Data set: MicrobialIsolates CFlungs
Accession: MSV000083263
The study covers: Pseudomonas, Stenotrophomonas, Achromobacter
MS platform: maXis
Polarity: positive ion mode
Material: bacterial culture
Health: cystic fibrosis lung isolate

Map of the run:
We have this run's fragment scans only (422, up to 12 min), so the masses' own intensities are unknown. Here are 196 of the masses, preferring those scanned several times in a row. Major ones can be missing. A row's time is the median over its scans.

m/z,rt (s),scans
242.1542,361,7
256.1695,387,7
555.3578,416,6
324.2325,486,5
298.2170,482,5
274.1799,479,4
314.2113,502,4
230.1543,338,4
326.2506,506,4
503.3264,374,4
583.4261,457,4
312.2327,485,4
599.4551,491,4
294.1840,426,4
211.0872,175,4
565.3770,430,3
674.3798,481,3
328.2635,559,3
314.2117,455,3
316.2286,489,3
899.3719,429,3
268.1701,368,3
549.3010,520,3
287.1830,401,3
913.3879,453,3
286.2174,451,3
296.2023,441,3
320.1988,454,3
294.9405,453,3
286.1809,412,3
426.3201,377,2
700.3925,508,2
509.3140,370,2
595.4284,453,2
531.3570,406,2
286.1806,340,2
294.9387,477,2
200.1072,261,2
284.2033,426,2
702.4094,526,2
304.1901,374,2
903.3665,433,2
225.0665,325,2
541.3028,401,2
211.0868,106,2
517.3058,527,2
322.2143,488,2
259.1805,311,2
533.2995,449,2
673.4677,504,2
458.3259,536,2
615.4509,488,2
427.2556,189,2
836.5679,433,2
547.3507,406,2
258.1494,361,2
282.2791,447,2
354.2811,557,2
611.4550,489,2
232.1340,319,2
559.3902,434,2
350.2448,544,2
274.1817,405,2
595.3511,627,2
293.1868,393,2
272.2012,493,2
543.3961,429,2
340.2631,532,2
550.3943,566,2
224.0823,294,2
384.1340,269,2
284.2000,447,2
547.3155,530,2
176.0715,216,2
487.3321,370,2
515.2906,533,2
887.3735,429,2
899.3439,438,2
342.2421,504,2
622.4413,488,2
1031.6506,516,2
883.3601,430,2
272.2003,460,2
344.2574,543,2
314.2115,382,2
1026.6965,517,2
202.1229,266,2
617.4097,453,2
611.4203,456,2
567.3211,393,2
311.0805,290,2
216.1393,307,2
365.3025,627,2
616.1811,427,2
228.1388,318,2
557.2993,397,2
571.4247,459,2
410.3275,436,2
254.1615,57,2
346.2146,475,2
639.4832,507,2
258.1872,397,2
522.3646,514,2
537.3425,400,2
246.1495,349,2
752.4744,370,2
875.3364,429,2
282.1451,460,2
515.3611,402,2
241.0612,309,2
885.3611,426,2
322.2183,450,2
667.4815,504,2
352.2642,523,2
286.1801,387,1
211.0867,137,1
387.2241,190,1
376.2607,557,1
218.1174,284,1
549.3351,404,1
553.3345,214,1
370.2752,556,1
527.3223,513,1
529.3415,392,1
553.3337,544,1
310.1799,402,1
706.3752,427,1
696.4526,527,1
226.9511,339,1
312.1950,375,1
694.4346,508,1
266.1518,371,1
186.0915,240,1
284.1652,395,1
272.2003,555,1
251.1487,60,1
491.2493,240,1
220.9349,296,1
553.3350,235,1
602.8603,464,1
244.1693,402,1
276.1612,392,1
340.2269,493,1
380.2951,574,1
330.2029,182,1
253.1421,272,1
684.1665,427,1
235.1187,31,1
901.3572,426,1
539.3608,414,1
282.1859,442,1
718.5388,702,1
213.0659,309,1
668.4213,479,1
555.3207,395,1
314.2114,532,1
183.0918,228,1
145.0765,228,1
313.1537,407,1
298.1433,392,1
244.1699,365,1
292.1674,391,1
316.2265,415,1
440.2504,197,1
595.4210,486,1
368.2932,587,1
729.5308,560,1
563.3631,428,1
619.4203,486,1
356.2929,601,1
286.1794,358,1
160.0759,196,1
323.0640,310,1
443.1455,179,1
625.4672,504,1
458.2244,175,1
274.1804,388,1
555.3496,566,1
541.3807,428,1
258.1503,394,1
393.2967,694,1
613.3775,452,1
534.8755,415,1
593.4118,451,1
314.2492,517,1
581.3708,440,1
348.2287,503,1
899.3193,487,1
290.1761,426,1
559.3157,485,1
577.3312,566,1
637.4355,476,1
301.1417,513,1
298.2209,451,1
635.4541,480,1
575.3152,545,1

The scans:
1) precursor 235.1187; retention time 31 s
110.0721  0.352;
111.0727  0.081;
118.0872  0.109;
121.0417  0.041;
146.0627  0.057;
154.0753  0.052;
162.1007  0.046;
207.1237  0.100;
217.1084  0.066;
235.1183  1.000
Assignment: [M+H]+ of C11H14N4O2, probably Cyclo(his-pro), O=C1C(Cc2cnc[nH]2)N=C(O)C2CCCN12. Confidence 0.83. Likely class: Carboxylic acids and derivatives.
Fragment ions:
  m/z 235.1183 C11H15N4O2+ precursor
  m/z 217.1084 C11H13N4O+ (H2O lost)
  m/z 207.1237 C10H15N4O+ (CO lost)
  m/z 118.0872 C5H12NO2+
  m/z 110.0721 C5H8N3+ histidine immonium
Chance of each structure for C11H14N4O2 [M+H]+:
  Cyclo(his-pro), O=C1C(Cc2cnc[nH]2)N=C(O)C2CCCN12: 0.83
  not listed: 0.17

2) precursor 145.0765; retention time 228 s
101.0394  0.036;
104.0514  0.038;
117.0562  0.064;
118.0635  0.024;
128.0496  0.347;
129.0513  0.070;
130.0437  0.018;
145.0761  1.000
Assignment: Tentatively 4-Aminoquinoline, Nc1ccnc2ccccc12 (C9H8N2, [M+H]+). Confidence 0.58. Likely class: Quinolines and derivatives.
Fragment ions:
  m/z 145.0761 C9H9N2+ precursor
  m/z 128.0496 C9H6N+ (NH3 lost)
  m/z 118.0635 C8H8N+ (HCN lost)
  m/z 101.0394 C8H5+ (CH4N2 lost)
Chance of each structure for C9H8N2 [M+H]+:
  4-Aminoquinoline, Nc1ccnc2ccccc12: 0.58
  2-aminoquinoline, Nc1ccc2ccccc2n1: 0.15
  not listed: 0.27

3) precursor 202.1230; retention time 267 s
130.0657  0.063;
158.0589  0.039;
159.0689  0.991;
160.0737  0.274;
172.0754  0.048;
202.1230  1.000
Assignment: [M+H]+ of C13H15NO, probably 2-butyl-1H-quinolin-4-one, CCCCc1cc(=O)c2ccccc2[nH]1. Confidence 0.75. Likely class: Quinolines and derivatives.
Fragment ions:
  m/z 202.1230 C13H16NO+ precursor
  m/z 172.0754 C11H10NO+ (C2H6 lost)
  m/z 130.0657 C9H8N+ (C4H8O lost)
Chance of each structure for C13H15NO [M+H]+:
  2-butyl-1H-quinolin-4-one, CCCCc1cc(=O)c2ccccc2[nH]1: 0.75
  2-(2-methylpropyl)-1H-quinolin-4-one, CC(C)Cc1cc(=O)c2ccccc2[nH]1: 0.03
  not listed: 0.22

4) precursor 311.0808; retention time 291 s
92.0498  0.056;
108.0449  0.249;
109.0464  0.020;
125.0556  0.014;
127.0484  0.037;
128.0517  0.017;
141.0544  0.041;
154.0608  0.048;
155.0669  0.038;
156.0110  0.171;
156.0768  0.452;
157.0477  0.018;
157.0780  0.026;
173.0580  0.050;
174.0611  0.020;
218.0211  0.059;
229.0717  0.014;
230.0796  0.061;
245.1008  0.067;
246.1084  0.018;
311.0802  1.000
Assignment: [M+H]+ of C12H14N4O4S, probably Sulfadimethoxine, COc1cc(NS(=O)(=O)c2ccc(N)cc2)nc(OC)n1. Confidence 0.78. Likely class: Benzene and substituted derivatives.
Fragment ions:
  m/z 311.0802 C12H15N4O4S+ precursor
  m/z 245.1008 C12H13N4O2+ (H2O2S lost)
  m/z 156.0768 C6H10N3O2+
  m/z 156.0110 C6H6NO2S+
  m/z 154.0608 C6H8N3O2+
  m/z 141.0544 C7H9O3+
  m/z 108.0449 C6H6NO+
  m/z 92.0498 C6H6N+
Chance of each structure for C12H14N4O4S [M+H]+:
  Sulfadimethoxine, COc1cc(NS(=O)(=O)c2ccc(N)cc2)nc(OC)n1: 0.78
  sulphamoprine, COc1cc(OC)nc(NS(=O)(=O)c2ccc(N)cc2)n1: 0.09
  Sulfadoxine, COc1ncnc(NS(=O)(=O)c2ccc(N)cc2)c1OC: 0.05
  not listed: 0.08

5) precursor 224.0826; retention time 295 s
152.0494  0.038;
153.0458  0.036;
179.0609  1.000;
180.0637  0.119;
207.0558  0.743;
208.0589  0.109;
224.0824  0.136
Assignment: [M+H]+ of phenazine-1-carboxamide (C13H9N3O); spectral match. NC(=O)c1cccc2nc3ccccc3nc12 No standard was run, so an isomer is possible. Compound class: Organoheterocyclic compounds > Diazanaphthalenes.
Fragment ions:
  m/z 224.0824 C13H10N3O+ precursor
  m/z 207.0558 C13H7N2O+ (NH3 lost)
  m/z 179.0609 C12H7N2+ (CH3NO lost)
  m/z 152.0494 C11H6N+ (C2H4N2O lost)

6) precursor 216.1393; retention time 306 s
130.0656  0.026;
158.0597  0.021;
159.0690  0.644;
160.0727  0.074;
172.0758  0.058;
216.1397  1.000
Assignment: Putatively Pseudane V (C14H17NO, [M+H]+): CCCCCc1cc(=O)c2ccccc2[nH]1. Belongs to Quinolines and derivatives.
Fragment ions:
  m/z 216.1397 C14H18NO+ precursor
  m/z 172.0758 C11H10NO+ (C3H8 lost)
  m/z 158.0597 C10H8NO+ (C4H10 lost)
  m/z 130.0656 C9H8N+ (C5H10O lost)

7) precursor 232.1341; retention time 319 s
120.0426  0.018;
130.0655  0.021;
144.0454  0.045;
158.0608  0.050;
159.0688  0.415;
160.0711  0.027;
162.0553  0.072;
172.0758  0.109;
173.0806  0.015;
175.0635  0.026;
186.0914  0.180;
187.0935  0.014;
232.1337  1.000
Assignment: Tentatively 1-hydroxy-2-pentylquinolin-4-one, CCCCCc1cc(=O)c2ccccc2n1O (C14H17NO2, [M+H]+). Confidence 0.59. Likely class: Quinolines and derivatives.
Fragment ions:
  m/z 232.1337 C14H18NO2+ precursor
  m/z 186.0914 C12H12NO+ (C2H6O lost)
  m/z 172.0758 C11H10NO+ (C3H8O lost)
  m/z 162.0553 C9H8NO2+ (C5H10 lost)
  m/z 158.0608 C10H8NO+ (C4H10O lost)
  m/z 144.0454 C9H6NO+ (C5H12O lost)
  m/z 130.0655 C9H8N+
Chance of each structure for C14H17NO2 [M+H]+:
  1-hydroxy-2-pentylquinolin-4-one, CCCCCc1cc(=O)c2ccccc2n1O: 0.59
  not listed: 0.41

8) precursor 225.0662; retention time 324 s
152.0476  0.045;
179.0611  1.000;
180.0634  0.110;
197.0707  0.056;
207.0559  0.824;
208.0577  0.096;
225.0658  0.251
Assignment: Level 2: phenazine-1-carboxylic acid | C13H8N2O2 | [M+H]+ | O=C(O)c1cccc2nc3ccccc3nc12. Belongs to Organoheterocyclic compounds / Diazanaphthalenes.
Fragment ions:
  m/z 225.0658 C13H9N2O2+ precursor
  m/z 207.0559 C13H7N2O+ (H2O lost)
  m/z 197.0707 C12H9N2O+ (CO lost)
  m/z 179.0611 C12H7N2+ (CH2O2 lost)

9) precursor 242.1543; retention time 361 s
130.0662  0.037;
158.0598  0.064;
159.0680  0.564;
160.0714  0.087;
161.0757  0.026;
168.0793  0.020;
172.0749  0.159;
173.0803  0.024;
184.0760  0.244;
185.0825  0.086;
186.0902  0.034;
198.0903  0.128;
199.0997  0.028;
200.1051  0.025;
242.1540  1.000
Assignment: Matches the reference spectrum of 2-(hept-2-en-1-yl)quinolin-4(1H)-one. Formula C16H19NO, ion [M+H]+, structure CCCCC=CCc1cc(=O)c2ccccc2[nH]1. Compound class: Organoheterocyclic compounds > Quinolines and derivatives.
Fragment ions:
  m/z 242.1540 C16H20NO+ precursor
  m/z 200.1051 C13H14NO+ (C3H6 lost)
  m/z 198.0903 C13H12NO+ (C3H8 lost)
  m/z 186.0902 C12H12NO+ (C4H8 lost)
  m/z 184.0760 C12H10NO+ (C4H10 lost)
  m/z 172.0749 C11H10NO+ (C5H10 lost)
  m/z 158.0598 C10H8NO+ (C6H12 lost)
  m/z 130.0662 C9H8N+

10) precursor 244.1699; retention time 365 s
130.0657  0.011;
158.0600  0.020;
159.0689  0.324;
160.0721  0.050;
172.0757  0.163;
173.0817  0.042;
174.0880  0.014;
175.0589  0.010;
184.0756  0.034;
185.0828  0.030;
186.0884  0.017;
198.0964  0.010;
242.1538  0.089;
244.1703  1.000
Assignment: C16H21NO, seen as [M+H]+; assigned to HHQ, CCCCCCCc1cc(=O)c2ccccc2[nH]1. Confidence 0.97. Likely class: Quinolines and derivatives.
Fragment ions:
  m/z 244.1703 C16H22NO+ precursor
  m/z 172.0757 C11H10NO+ (C5H12 lost)
  m/z 158.0600 C10H8NO+ (C6H14 lost)
Chance of each structure for C16H21NO [M+H]+:
  HHQ, CCCCCCCc1cc(=O)c2ccccc2[nH]1: 0.97
  not listed: 0.03

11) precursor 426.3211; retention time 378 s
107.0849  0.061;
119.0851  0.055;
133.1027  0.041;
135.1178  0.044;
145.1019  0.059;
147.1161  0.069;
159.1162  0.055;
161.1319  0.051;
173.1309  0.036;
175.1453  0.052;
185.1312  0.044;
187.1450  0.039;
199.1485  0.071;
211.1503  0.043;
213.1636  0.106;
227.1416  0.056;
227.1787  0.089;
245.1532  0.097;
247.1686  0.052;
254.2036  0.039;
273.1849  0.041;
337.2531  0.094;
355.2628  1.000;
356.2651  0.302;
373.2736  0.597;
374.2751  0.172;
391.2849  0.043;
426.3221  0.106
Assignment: cholic acid, C24H40O5, [M+NH4]+, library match (level 2). SMILES CC(CCC(=O)O)C1CCC2C3C(O)CC4CC(O)CCC4(C)C3CC(O)C12C. Class: Steroids and steroid derivatives.
Fragment ions:
  m/z 426.3221 C24H44NO5+ precursor
  m/z 391.2849 C24H39O4+ (H2O + NH3 lost)
  m/z 373.2736 C24H37O3+ (2 H2O + NH3 lost)
  m/z 355.2628 C24H35O2+
  m/z 337.2531 C24H33O+
  m/z 227.1787 C17H23+
  m/z 227.1416 C16H19O+
  m/z 213.1636 C16H21+
  m/z 199.1485 C15H19+
  m/z 185.1312 C14H17+
  m/z 173.1309 C13H17+
  m/z 161.1319 C12H17+
  m/z 159.1162 C12H15+
  m/z 147.1161 C11H15+
  m/z 145.1019 C11H13+
  m/z 135.1178 C10H15+
  m/z 133.1027 C10H13+
  m/z 119.0851 C9H11+
  m/z 107.0849 C8H11+

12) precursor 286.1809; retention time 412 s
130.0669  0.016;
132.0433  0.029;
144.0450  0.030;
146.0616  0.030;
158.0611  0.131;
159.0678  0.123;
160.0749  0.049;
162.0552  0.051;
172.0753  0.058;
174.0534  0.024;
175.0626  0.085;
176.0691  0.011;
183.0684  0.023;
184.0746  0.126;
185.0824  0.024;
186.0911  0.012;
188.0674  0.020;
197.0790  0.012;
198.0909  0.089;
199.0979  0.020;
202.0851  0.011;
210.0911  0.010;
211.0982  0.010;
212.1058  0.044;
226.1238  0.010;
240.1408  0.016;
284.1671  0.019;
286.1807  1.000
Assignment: Level 2: C18H23NO2 | [M+H]+ | CCCCCC=CCc1c(C)c(O)c2ccccc2[n+]1[O-].
Fragment ions:
  m/z 286.1807 C18H24NO2+ precursor
  m/z 240.1408 C16H18NO+ (C2H6O lost)
  m/z 226.1238 C15H16NO+ (C3H8O lost)
  m/z 212.1058 C14H14NO+ (C4H10O lost)
  m/z 202.0851 C12H12NO2+ (C6H12 lost)
  m/z 198.0909 C13H12NO+ (C5H12O lost)
  m/z 186.0911 C12H12NO+
  m/z 184.0746 C12H10NO+
  m/z 176.0691 C10H10NO2+
  m/z 174.0534 C10H8NO2+
  m/z 172.0753 C11H10NO+
  m/z 162.0552 C9H8NO2+
  m/z 160.0749 C10H10NO+
  m/z 158.0611 C10H8NO+
  m/z 146.0616 C9H8NO+
  m/z 144.0450 C9H6NO+
  m/z 132.0433 C8H6NO+
  m/z 130.0669 C9H8N+

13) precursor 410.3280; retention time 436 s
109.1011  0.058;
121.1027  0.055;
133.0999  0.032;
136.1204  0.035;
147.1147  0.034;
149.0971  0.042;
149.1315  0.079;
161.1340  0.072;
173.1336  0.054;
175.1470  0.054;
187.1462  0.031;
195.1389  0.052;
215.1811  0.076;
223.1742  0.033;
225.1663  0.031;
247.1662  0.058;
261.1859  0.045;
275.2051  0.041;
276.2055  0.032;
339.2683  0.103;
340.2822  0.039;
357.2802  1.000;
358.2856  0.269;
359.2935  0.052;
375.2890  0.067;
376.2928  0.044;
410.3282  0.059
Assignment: [M+NH4]+ of C24H40O4. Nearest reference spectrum Deoxycholic acid, CC(CCC(=O)O)C1CCC2C3CCC4CC(O)CCC4(C)C3CC(O)C12C; the fit is partial, so an isomer is as likely. Could also be ChenoDeoxyCholic acid (CC(CCC(=O)O)C1CCC2C3C(O)CC4CC(O)CCC4(C)C3CCC12C). (Lipids and lipid-like molecules / Steroids and steroid derivatives).
Fragment ions:
  m/z 410.3282 C24H44NO4+ precursor
  m/z 375.2890 C24H39O3+ (H2O + NH3 lost)
  m/z 357.2802 C24H37O2+ (2 H2O + NH3 lost)
  m/z 339.2683 C24H35O+
  m/z 215.1811 C16H23+
  m/z 195.1389 C12H19O2+
  m/z 187.1462 C14H19+
  m/z 175.1470 C13H19+
  m/z 161.1340 C12H17+
  m/z 149.1315 C11H17+
  m/z 133.0999 C10H13+
  m/z 121.1027 C9H13+
  m/z 109.1011 C8H13+

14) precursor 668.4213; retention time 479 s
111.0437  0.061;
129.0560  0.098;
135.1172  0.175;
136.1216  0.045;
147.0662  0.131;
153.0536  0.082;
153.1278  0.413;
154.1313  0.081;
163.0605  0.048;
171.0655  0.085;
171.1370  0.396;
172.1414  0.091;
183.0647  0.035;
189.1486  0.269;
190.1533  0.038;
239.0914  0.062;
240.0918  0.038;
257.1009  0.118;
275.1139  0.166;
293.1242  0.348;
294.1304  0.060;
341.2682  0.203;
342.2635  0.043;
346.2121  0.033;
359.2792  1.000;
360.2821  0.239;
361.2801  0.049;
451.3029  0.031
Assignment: Tentatively Rha-Rha-C10-C10, CCCCCCCC(CC(=O)O)OC(=O)CC(CCCCCCC)OC1OC(C)C(O)C(O)C1OC1OC(C)C(O)C(O)C1O or a related isomer (C32H58O13, [M+NH4]+). Confidence 0.51.
Fragment ions:
  m/z 359.2792 C20H39O5+
  m/z 342.2635 C19H36NO4+
  m/z 341.2682 C20H37O4+
  m/z 293.1242 C12H21O8+
  m/z 275.1139 C12H19O7+
  m/z 257.1009 C12H17O6+
  m/z 239.0914 C12H15O5+
  m/z 189.1486 C10H21O3+
  m/z 171.1370 C10H19O2+
  m/z 171.0655 C8H11O4+
  m/z 163.0605 C6H11O5+
  m/z 153.1278 C10H17O+
  m/z 153.0536 C8H9O3+
  m/z 147.0662 C6H11O4+
  m/z 135.1172 C10H15+
  m/z 129.0560 C6H9O3+
  m/z 111.0437 C6H7O2+
Chance of each structure for C32H58O13 [M+NH4]+:
  Rha-Rha-C10-C10, CCCCCCCC(CC(=O)O)OC(=O)CC(CCCCCCC)OC1OC(C)C(O)C(O)C1OC1OC(C)C(O)C(O)C1O: 0.29
  CCCCCCCC(CC(=O)O)OC(=O)CC(CCCCCCC)OC1OC(C)C(O)C(OC2OC(C)C(O)C(O)C2O)C1O: 0.05
  CCCCCCCC(CC(=O)O)OC(=O)CC(CCCCCCC)OC1(OC2OC(C)C(O)C(O)C2O)COC(C)C(O)C1O: 0.03
  not listed: 0.63

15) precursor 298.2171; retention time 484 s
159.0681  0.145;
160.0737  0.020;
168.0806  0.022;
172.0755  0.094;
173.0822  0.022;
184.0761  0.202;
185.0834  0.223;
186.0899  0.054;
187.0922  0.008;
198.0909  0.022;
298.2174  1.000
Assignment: [M+H]+ of C20H27NO; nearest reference CCCCCCCCC=CCc1cc(=O)c2ccccc2[nH]1, or a close isomer. Chain, branch and double-bond positions are not determined.
Fragment ions:
  m/z 298.2174 C20H28NO+ precursor
  m/z 198.0909 C13H12NO+
  m/z 186.0899 C12H12NO+
  m/z 184.0761 C12H10NO+
  m/z 172.0755 C11H10NO+

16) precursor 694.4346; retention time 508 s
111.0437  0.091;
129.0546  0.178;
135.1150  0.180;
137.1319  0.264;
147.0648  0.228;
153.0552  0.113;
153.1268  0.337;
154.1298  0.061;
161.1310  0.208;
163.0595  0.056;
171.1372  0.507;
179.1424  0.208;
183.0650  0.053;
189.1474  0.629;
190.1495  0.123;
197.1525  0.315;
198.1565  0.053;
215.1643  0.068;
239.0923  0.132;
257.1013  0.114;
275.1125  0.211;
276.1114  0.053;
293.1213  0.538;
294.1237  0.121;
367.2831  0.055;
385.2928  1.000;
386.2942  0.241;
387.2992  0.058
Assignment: Tentatively CCCCCCC=CCC(CC(=O)O)OC(=O)CC(CCCCCCC)OC1OC(C)C(O)C(O)C1OC1OC(C)C(O)C(O)C1O or a related isomer (C34H60O13, [M+NH4]+). Confidence 0.52. Likely class: Fatty Acyls.
Fragment ions:
  m/z 385.2928 C22H41O5+
  m/z 367.2831 C22H39O4+
  m/z 293.1213 C12H21O8+
  m/z 275.1125 C12H19O7+
  m/z 257.1013 C12H17O6+
  m/z 239.0923 C12H15O5+
  m/z 215.1643 C12H23O3+
  m/z 197.1525 C12H21O2+
  m/z 189.1474 C10H21O3+
  m/z 183.0650 C9H11O4+
  m/z 179.1424 C12H19O+
  m/z 171.1372 C10H19O2+
  m/z 163.0595 C6H11O5+
  m/z 161.1310 C12H17+
  m/z 153.1268 C10H17O+
  m/z 153.0552 C8H9O3+
  m/z 147.0648 C6H11O4+
  m/z 137.1319 C10H17+
  m/z 129.0546 C6H9O3+
  m/z 111.0437 C6H7O2+
Chance of each structure for C34H60O13 [M+NH4]+:
  CCCCCCC=CCC(CC(=O)O)OC(=O)CC(CCCCCCC)OC1OC(C)C(O)C(O)C1OC1OC(C)C(O)C(O)C1O: 0.40
  CCCCCC=CCCC(CC(=O)OC(CCCCCCC)CC(=O)O)OC1OC(C)C(O)C(O)C1OC1OC(C)C(O)C(O)C1O: 0.14
  not listed: 0.46

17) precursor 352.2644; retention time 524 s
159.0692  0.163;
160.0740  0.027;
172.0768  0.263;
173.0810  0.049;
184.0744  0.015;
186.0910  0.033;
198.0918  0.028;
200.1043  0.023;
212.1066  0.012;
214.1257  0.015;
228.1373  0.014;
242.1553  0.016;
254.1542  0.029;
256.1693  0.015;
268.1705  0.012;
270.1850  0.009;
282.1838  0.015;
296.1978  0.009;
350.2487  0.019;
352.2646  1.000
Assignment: Tentatively 2-pentadeca-6,9-dienyl-1H-quinolin-4-one, CCCCCC=CCC=CCCCCCc1cc(=O)c2ccccc2[nH]1 or a related isomer (C24H33NO, [M+H]+). Confidence 0.58. Likely class: Quinolines and derivatives.
Fragment ions:
  m/z 352.2646 C24H34NO+ precursor
  m/z 282.1838 C19H24NO+ (C5H10 lost)
  m/z 268.1705 C18H22NO+ (C6H12 lost)
  m/z 256.1693 C17H22NO+ (C7H12 lost)
  m/z 254.1542 C17H20NO+ (C7H14 lost)
  m/z 242.1553 C16H20NO+
  m/z 228.1373 C15H18NO+
  m/z 212.1066 C14H14NO+
  m/z 198.0918 C13H12NO+
  m/z 186.0910 C12H12NO+
  m/z 172.0768 C11H10NO+

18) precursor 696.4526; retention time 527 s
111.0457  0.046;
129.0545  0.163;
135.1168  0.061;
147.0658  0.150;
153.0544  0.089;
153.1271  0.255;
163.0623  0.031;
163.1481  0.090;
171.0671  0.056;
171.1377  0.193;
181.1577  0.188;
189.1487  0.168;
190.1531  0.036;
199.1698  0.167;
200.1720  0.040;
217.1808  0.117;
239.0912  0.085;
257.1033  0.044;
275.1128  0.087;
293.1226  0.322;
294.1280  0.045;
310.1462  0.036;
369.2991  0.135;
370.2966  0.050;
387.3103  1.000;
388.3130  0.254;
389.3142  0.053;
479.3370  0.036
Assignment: Tentatively CCCCCCCCCC(CC(=O)OC(CCCCCCC)CC(=O)O)OC1OC(C)C(O)C(O)C1OC1OC(C)C(O)C(O)C1O or a related isomer (C34H62O13, [M+NH4]+). Confidence 0.52. Likely class: Fatty Acyls.
Fragment ions:
  m/z 387.3103 C22H43O5+
  m/z 370.2966 C21H40NO4+
  m/z 369.2991 C22H41O4+
  m/z 293.1226 C12H21O8+
  m/z 275.1128 C12H19O7+
  m/z 257.1033 C12H17O6+
  m/z 239.0912 C12H15O5+
  m/z 217.1808 C12H25O3+
  m/z 199.1698 C12H23O2+
  m/z 189.1487 C10H21O3+
  m/z 181.1577 C12H21O+
  m/z 171.1377 C10H19O2+
  m/z 171.0671 C8H11O4+
  m/z 163.1481 C12H19+
  m/z 153.1271 C10H17O+
  m/z 153.0544 C8H9O3+
  m/z 147.0658 C6H11O4+
  m/z 135.1168 C10H15+
  m/z 129.0545 C6H9O3+
  m/z 111.0457 C6H7O2+
Chance of each structure for C34H62O13 [M+NH4]+:
  CCCCCCCCCC(CC(=O)OC(CCCCCCC)CC(=O)O)OC1OC(C)C(O)C(O)C1OC1OC(C)C(O)C(O)C1O: 0.06
  CCCCCCCCCC(CC(=O)O)OC(=O)CC(CCCCCCC)OC1OC(C)C(O)C(O)C1OC1OC(C)C(O)C(O)C1O: 0.06
  not listed: 0.88

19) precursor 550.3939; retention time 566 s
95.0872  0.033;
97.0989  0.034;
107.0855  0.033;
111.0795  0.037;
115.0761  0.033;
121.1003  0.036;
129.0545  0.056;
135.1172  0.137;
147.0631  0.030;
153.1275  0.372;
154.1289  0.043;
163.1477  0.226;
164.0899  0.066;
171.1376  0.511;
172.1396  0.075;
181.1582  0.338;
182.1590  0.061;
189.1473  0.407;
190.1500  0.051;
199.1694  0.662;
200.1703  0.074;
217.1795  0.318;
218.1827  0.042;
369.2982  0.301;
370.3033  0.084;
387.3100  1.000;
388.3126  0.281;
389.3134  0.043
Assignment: Tentatively CCCCCCCCCCCC(CC(=O)OC(CCCCC)CC(=O)O)OC1OC(C)C(O)C(O)C1O or a related isomer (C28H52O9, [M+NH4]+). Confidence 0.52. Likely class: Fatty Acyls.
Fragment ions:
  m/z 387.3100 C22H43O5+
  m/z 369.2982 C22H41O4+
  m/z 217.1795 C12H25O3+
  m/z 199.1694 C12H23O2+
  m/z 189.1473 C10H21O3+
  m/z 181.1582 C12H21O+
  m/z 171.1376 C10H19O2+
  m/z 163.1477 C12H19+
  m/z 153.1275 C10H17O+
  m/z 135.1172 C10H15+
  m/z 129.0545 C6H9O3+

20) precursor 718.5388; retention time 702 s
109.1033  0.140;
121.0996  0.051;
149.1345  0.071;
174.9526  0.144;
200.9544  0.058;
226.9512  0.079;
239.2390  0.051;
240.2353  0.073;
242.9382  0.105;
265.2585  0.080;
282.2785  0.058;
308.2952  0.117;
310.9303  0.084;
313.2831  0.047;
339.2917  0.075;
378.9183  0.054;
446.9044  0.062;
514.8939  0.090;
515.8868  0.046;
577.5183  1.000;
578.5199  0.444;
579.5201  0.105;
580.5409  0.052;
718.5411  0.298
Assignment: Lipid: PE 34:1 (C39H76NO8P, [M+H]+).
Fragment ions:
  m/z 718.5411 C39H77NO8P+ precursor
  m/z 577.5183 C37H69O4+
  m/z 339.2917 C21H39O3+
  m/z 308.2952 C20H38NO+
  m/z 282.2785 C18H36NO+
  m/z 239.2390 C16H31O+
  m/z 121.0996 C9H13+

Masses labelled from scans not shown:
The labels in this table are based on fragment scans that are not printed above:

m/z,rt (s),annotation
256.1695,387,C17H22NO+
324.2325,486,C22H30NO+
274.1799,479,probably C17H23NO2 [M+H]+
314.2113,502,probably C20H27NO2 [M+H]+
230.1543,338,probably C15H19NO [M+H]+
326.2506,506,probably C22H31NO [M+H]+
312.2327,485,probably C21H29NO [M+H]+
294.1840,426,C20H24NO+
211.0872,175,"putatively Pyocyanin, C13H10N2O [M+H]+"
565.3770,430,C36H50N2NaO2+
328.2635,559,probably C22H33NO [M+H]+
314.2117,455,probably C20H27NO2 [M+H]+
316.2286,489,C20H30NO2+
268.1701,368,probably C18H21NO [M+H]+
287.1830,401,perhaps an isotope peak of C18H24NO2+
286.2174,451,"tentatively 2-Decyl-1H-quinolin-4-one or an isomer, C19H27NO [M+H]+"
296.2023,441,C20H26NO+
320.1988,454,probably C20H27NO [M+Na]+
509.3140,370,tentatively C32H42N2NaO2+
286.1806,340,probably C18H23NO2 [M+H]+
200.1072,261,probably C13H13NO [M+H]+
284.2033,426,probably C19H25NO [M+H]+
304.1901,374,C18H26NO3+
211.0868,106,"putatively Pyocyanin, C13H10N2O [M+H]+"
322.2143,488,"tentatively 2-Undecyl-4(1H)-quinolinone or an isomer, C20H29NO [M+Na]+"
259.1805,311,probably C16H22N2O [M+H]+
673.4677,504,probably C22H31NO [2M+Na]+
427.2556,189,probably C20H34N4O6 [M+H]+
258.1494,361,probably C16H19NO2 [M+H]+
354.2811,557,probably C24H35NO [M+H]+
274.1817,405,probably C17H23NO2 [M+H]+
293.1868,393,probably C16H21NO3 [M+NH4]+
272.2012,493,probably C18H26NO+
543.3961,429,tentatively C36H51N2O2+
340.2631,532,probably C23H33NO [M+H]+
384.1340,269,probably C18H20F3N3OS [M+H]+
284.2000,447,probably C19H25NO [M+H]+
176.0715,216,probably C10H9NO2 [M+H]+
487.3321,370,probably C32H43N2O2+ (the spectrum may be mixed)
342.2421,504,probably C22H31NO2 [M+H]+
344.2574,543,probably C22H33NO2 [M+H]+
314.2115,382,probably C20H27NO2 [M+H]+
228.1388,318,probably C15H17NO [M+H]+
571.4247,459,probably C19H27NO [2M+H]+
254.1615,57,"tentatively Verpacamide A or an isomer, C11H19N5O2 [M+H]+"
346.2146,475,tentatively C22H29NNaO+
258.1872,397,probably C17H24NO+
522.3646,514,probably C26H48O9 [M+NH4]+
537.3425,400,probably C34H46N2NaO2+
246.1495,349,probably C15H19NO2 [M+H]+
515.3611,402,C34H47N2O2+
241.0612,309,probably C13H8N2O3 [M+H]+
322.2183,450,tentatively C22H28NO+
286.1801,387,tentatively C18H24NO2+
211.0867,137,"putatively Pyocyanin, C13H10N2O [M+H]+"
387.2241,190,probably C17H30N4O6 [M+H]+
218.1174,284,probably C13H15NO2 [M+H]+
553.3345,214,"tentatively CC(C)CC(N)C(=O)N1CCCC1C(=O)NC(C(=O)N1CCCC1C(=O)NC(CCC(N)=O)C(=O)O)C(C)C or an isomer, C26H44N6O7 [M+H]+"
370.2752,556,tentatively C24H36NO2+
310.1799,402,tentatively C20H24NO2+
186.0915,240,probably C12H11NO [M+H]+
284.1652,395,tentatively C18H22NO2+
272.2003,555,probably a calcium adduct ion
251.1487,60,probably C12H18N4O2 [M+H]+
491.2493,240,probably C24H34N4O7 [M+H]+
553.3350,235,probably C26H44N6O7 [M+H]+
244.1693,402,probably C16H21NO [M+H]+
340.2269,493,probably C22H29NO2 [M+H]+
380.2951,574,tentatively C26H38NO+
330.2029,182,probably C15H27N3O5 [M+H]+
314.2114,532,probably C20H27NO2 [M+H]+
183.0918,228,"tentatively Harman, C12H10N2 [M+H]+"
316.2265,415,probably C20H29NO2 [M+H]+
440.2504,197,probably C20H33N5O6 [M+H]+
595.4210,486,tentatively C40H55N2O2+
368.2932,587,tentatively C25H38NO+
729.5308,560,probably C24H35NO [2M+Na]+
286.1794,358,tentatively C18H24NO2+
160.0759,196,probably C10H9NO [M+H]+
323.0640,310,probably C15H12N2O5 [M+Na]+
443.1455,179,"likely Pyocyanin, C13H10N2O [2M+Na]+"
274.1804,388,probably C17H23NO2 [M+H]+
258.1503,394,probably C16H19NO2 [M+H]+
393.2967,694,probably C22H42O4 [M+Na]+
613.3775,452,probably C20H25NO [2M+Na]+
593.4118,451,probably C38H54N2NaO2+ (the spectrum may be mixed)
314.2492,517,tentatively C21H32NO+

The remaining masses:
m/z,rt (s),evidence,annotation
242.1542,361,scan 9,"putatively 2-(hept-2-en-1-yl)quinolin-4(1H)-one, C16H19NO [M+H]+"
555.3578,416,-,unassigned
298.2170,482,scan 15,"tentatively CCCCCCCCC=CCc1cc(=O)c2ccccc2[nH]1 or an isomer, C20H27NO [M+H]+"
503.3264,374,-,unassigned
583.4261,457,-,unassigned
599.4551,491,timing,probably [2M+H]+ of the molecule that gives 322.2143 (tentatively 2-Undecyl-4(1H)-quinolinone or an isomer)
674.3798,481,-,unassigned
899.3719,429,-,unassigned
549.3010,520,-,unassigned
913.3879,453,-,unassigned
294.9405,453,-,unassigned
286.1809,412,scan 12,"putatively CCCCCC=CCc1c(C)c(O)c2ccccc2[n+]1[O-], C18H23NO2 [M+H]+"
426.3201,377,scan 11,"putatively cholic acid, C24H40O5 [M+NH4]+"
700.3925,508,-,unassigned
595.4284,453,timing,probably [2M+H]+ of the molecule that gives 320.1988 (C20H27NO)
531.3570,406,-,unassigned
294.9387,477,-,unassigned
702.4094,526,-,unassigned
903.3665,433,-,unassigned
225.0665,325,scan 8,"putatively phenazine-1-carboxylic acid, C13H8N2O2 [M+H]+"
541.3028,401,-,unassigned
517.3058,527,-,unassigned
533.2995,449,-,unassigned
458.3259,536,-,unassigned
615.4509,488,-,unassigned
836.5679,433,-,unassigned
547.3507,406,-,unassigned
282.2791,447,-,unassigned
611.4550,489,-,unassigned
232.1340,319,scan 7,"tentatively 1-hydroxy-2-pentylquinolin-4-one, C14H17NO2 [M+H]+"
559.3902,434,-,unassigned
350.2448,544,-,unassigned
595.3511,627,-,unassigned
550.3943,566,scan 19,"tentatively CCCCCCCCCCCC(CC(=O)OC(CCCCC)CC(=O)O)OC1OC(C)C(O)C(O)C1O or an isomer, C28H52O9 [M+NH4]+"
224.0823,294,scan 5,"putatively phenazine-1-carboxamide, C13H9N3O [M+H]+"
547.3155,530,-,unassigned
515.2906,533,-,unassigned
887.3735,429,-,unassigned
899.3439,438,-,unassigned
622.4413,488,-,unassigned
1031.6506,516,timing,probably [2M+Na]+ of the molecule that gives 522.3646 (C26H48O9)
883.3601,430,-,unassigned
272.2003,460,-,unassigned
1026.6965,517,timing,probably [2M+NH4]+ of the molecule that gives 522.3646 (C26H48O9)
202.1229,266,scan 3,"likely 2-butyl-1H-quinolin-4-one, C13H15NO [M+H]+"
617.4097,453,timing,probably [2M+Na]+ of the molecule that gives 320.1988 (C20H27NO)
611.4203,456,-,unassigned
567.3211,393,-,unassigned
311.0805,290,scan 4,"likely Sulfadimethoxine, C12H14N4O4S [M+H]+, often an added standard"
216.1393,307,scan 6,"putatively Pseudane V, C14H17NO [M+H]+"
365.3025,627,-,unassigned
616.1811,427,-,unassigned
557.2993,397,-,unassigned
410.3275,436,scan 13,"tentatively Deoxycholic acid or an isomer, C24H40O4 [M+NH4]+"
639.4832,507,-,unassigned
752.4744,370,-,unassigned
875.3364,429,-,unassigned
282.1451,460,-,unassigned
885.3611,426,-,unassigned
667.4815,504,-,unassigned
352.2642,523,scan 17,"tentatively 2-pentadeca-6,9-dienyl-1H-quinolin-4-one or an isomer, C24H33NO [M+H]+"
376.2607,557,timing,probably [M+Na]+ of the molecule that gives 354.2811 (C24H35NO)
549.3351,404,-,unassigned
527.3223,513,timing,probably [M+Na]+ of the molecule that gives 522.3646 (C26H48O9)
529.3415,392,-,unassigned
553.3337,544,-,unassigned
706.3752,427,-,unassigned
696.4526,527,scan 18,"tentatively CCCCCCCCCC(CC(=O)OC(CCCCCCC)CC(=O)O)OC1OC(C)C(O)C(O)C1OC1OC(C)C(O)C(O)C1O or an isomer, C34H62O13 [M+NH4]+"
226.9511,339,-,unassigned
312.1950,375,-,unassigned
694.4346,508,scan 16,"tentatively CCCCCCC=CCC(CC(=O)O)OC(=O)CC(CCCCCCC)OC1OC(C)C(O)C(O)C1OC1OC(C)C(O)C(O)C1O or an isomer, C34H60O13 [M+NH4]+"
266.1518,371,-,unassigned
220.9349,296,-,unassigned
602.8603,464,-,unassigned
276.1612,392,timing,probably [M+H]+ of the molecule that gives 293.1868 (C16H21NO3)
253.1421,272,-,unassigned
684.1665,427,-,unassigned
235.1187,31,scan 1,"likely Cyclo(his-pro), C11H14N4O2 [M+H]+"
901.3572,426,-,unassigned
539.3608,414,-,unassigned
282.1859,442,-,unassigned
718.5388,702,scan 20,"PE 34:1, C39H76NO8P [M+H]+"
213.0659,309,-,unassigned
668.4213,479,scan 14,"tentatively Rha-Rha-C10-C10 or an isomer, C32H58O13 [M+NH4]+"
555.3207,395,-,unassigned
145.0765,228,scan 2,"tentatively 4-Aminoquinoline, C9H8N2 [M+H]+"
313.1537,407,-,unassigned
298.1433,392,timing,probably [M+Na]+ of the molecule that gives 293.1868 (C16H21NO3)
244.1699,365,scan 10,"HHQ, C16H21NO [M+H]+"
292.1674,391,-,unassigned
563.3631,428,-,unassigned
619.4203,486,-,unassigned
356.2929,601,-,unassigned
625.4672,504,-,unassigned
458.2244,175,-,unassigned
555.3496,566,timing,probably [M+Na]+ of the molecule that gives 550.3943 (C28H52O9)
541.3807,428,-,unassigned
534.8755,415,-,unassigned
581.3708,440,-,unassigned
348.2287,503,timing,probably [M+Na]+ of the molecule that gives 673.4677 (C22H31NO)
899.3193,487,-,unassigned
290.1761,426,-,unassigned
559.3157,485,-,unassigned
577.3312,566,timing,probably [M+2Na-H]+ of the molecule that gives 550.3943 (C28H52O9)
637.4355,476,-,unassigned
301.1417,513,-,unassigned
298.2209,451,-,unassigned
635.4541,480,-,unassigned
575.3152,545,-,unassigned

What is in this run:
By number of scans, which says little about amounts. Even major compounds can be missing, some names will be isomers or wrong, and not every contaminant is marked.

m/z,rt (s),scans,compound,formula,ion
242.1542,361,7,putatively 2-(hept-2-en-1-yl)quinolin-4(1H)-one,C16H19NO,[M+H]+
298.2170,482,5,tentatively CCCCCCCCC=CCc1cc(=O)c2ccccc2[nH]1 or an isomer,C20H27NO,[M+H]+
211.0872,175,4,putatively Pyocyanin,C13H10N2O,[M+H]+
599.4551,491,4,tentatively 2-Undecyl-4(1H)-quinolinone or an isomer,C20H29NO,probably [2M+H]+
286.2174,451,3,tentatively 2-Decyl-1H-quinolin-4-one or an isomer,C19H27NO,[M+H]+
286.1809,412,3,putatively CCCCCC=CCc1c(C)c(O)c2ccccc2[n+]1[O-],C18H23NO2,[M+H]+
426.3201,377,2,putatively cholic acid,C24H40O5,[M+NH4]+
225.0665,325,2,putatively phenazine-1-carboxylic acid,C13H8N2O2,[M+H]+
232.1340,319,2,tentatively 1-hydroxy-2-pentylquinolin-4-one,C14H17NO2,[M+H]+
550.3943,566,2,tentatively CCCCCCCCCCCC(CC(=O)OC(CCCCC)CC(=O)O)OC1OC(C)C(O)C(O)C1O or an isomer,C28H52O9,[M+NH4]+
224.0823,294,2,putatively phenazine-1-carboxamide,C13H9N3O,[M+H]+
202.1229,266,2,likely 2-butyl-1H-quinolin-4-one,C13H15NO,[M+H]+
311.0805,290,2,"likely Sulfadimethoxine, often an added standard",C12H14N4O4S,[M+H]+
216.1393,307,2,putatively Pseudane V,C14H17NO,[M+H]+
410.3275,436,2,tentatively Deoxycholic acid or an isomer,C24H40O4,[M+NH4]+
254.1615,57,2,tentatively Verpacamide A or an isomer,C11H19N5O2,[M+H]+
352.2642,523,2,"tentatively 2-pentadeca-6,9-dienyl-1H-quinolin-4-one or an isomer",C24H33NO,[M+H]+
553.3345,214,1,tentatively CC(C)CC(N)C(=O)N1CCCC1C(=O)NC(C(=O)N1CCCC1C(=O)NC(CCC(N)=O)C(=O)O)C(C)C or an isomer,C26H44N6O7,[M+H]+
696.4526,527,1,tentatively CCCCCCCCCC(CC(=O)OC(CCCCCCC)CC(=O)O)OC1OC(C)C(O)C(O)C1OC1OC(C)C(O)C(O)C1O or an isomer,C34H62O13,[M+NH4]+
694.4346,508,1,tentatively CCCCCCC=CCC(CC(=O)O)OC(=O)CC(CCCCCCC)OC1OC(C)C(O)C(O)C1OC1OC(C)C(O)C(O)C1O or an isomer,C34H60O13,[M+NH4]+
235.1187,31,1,likely Cyclo(his-pro),C11H14N4O2,[M+H]+
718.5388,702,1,PE 34:1,C39H76NO8P,[M+H]+
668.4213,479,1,tentatively Rha-Rha-C10-C10 or an isomer,C32H58O13,[M+NH4]+
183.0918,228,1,tentatively Harman,C12H10N2,[M+H]+
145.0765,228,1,tentatively 4-Aminoquinoline,C9H8N2,[M+H]+
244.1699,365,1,HHQ,C16H21NO,[M+H]+
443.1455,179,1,likely Pyocyanin,C13H10N2O,[2M+Na]+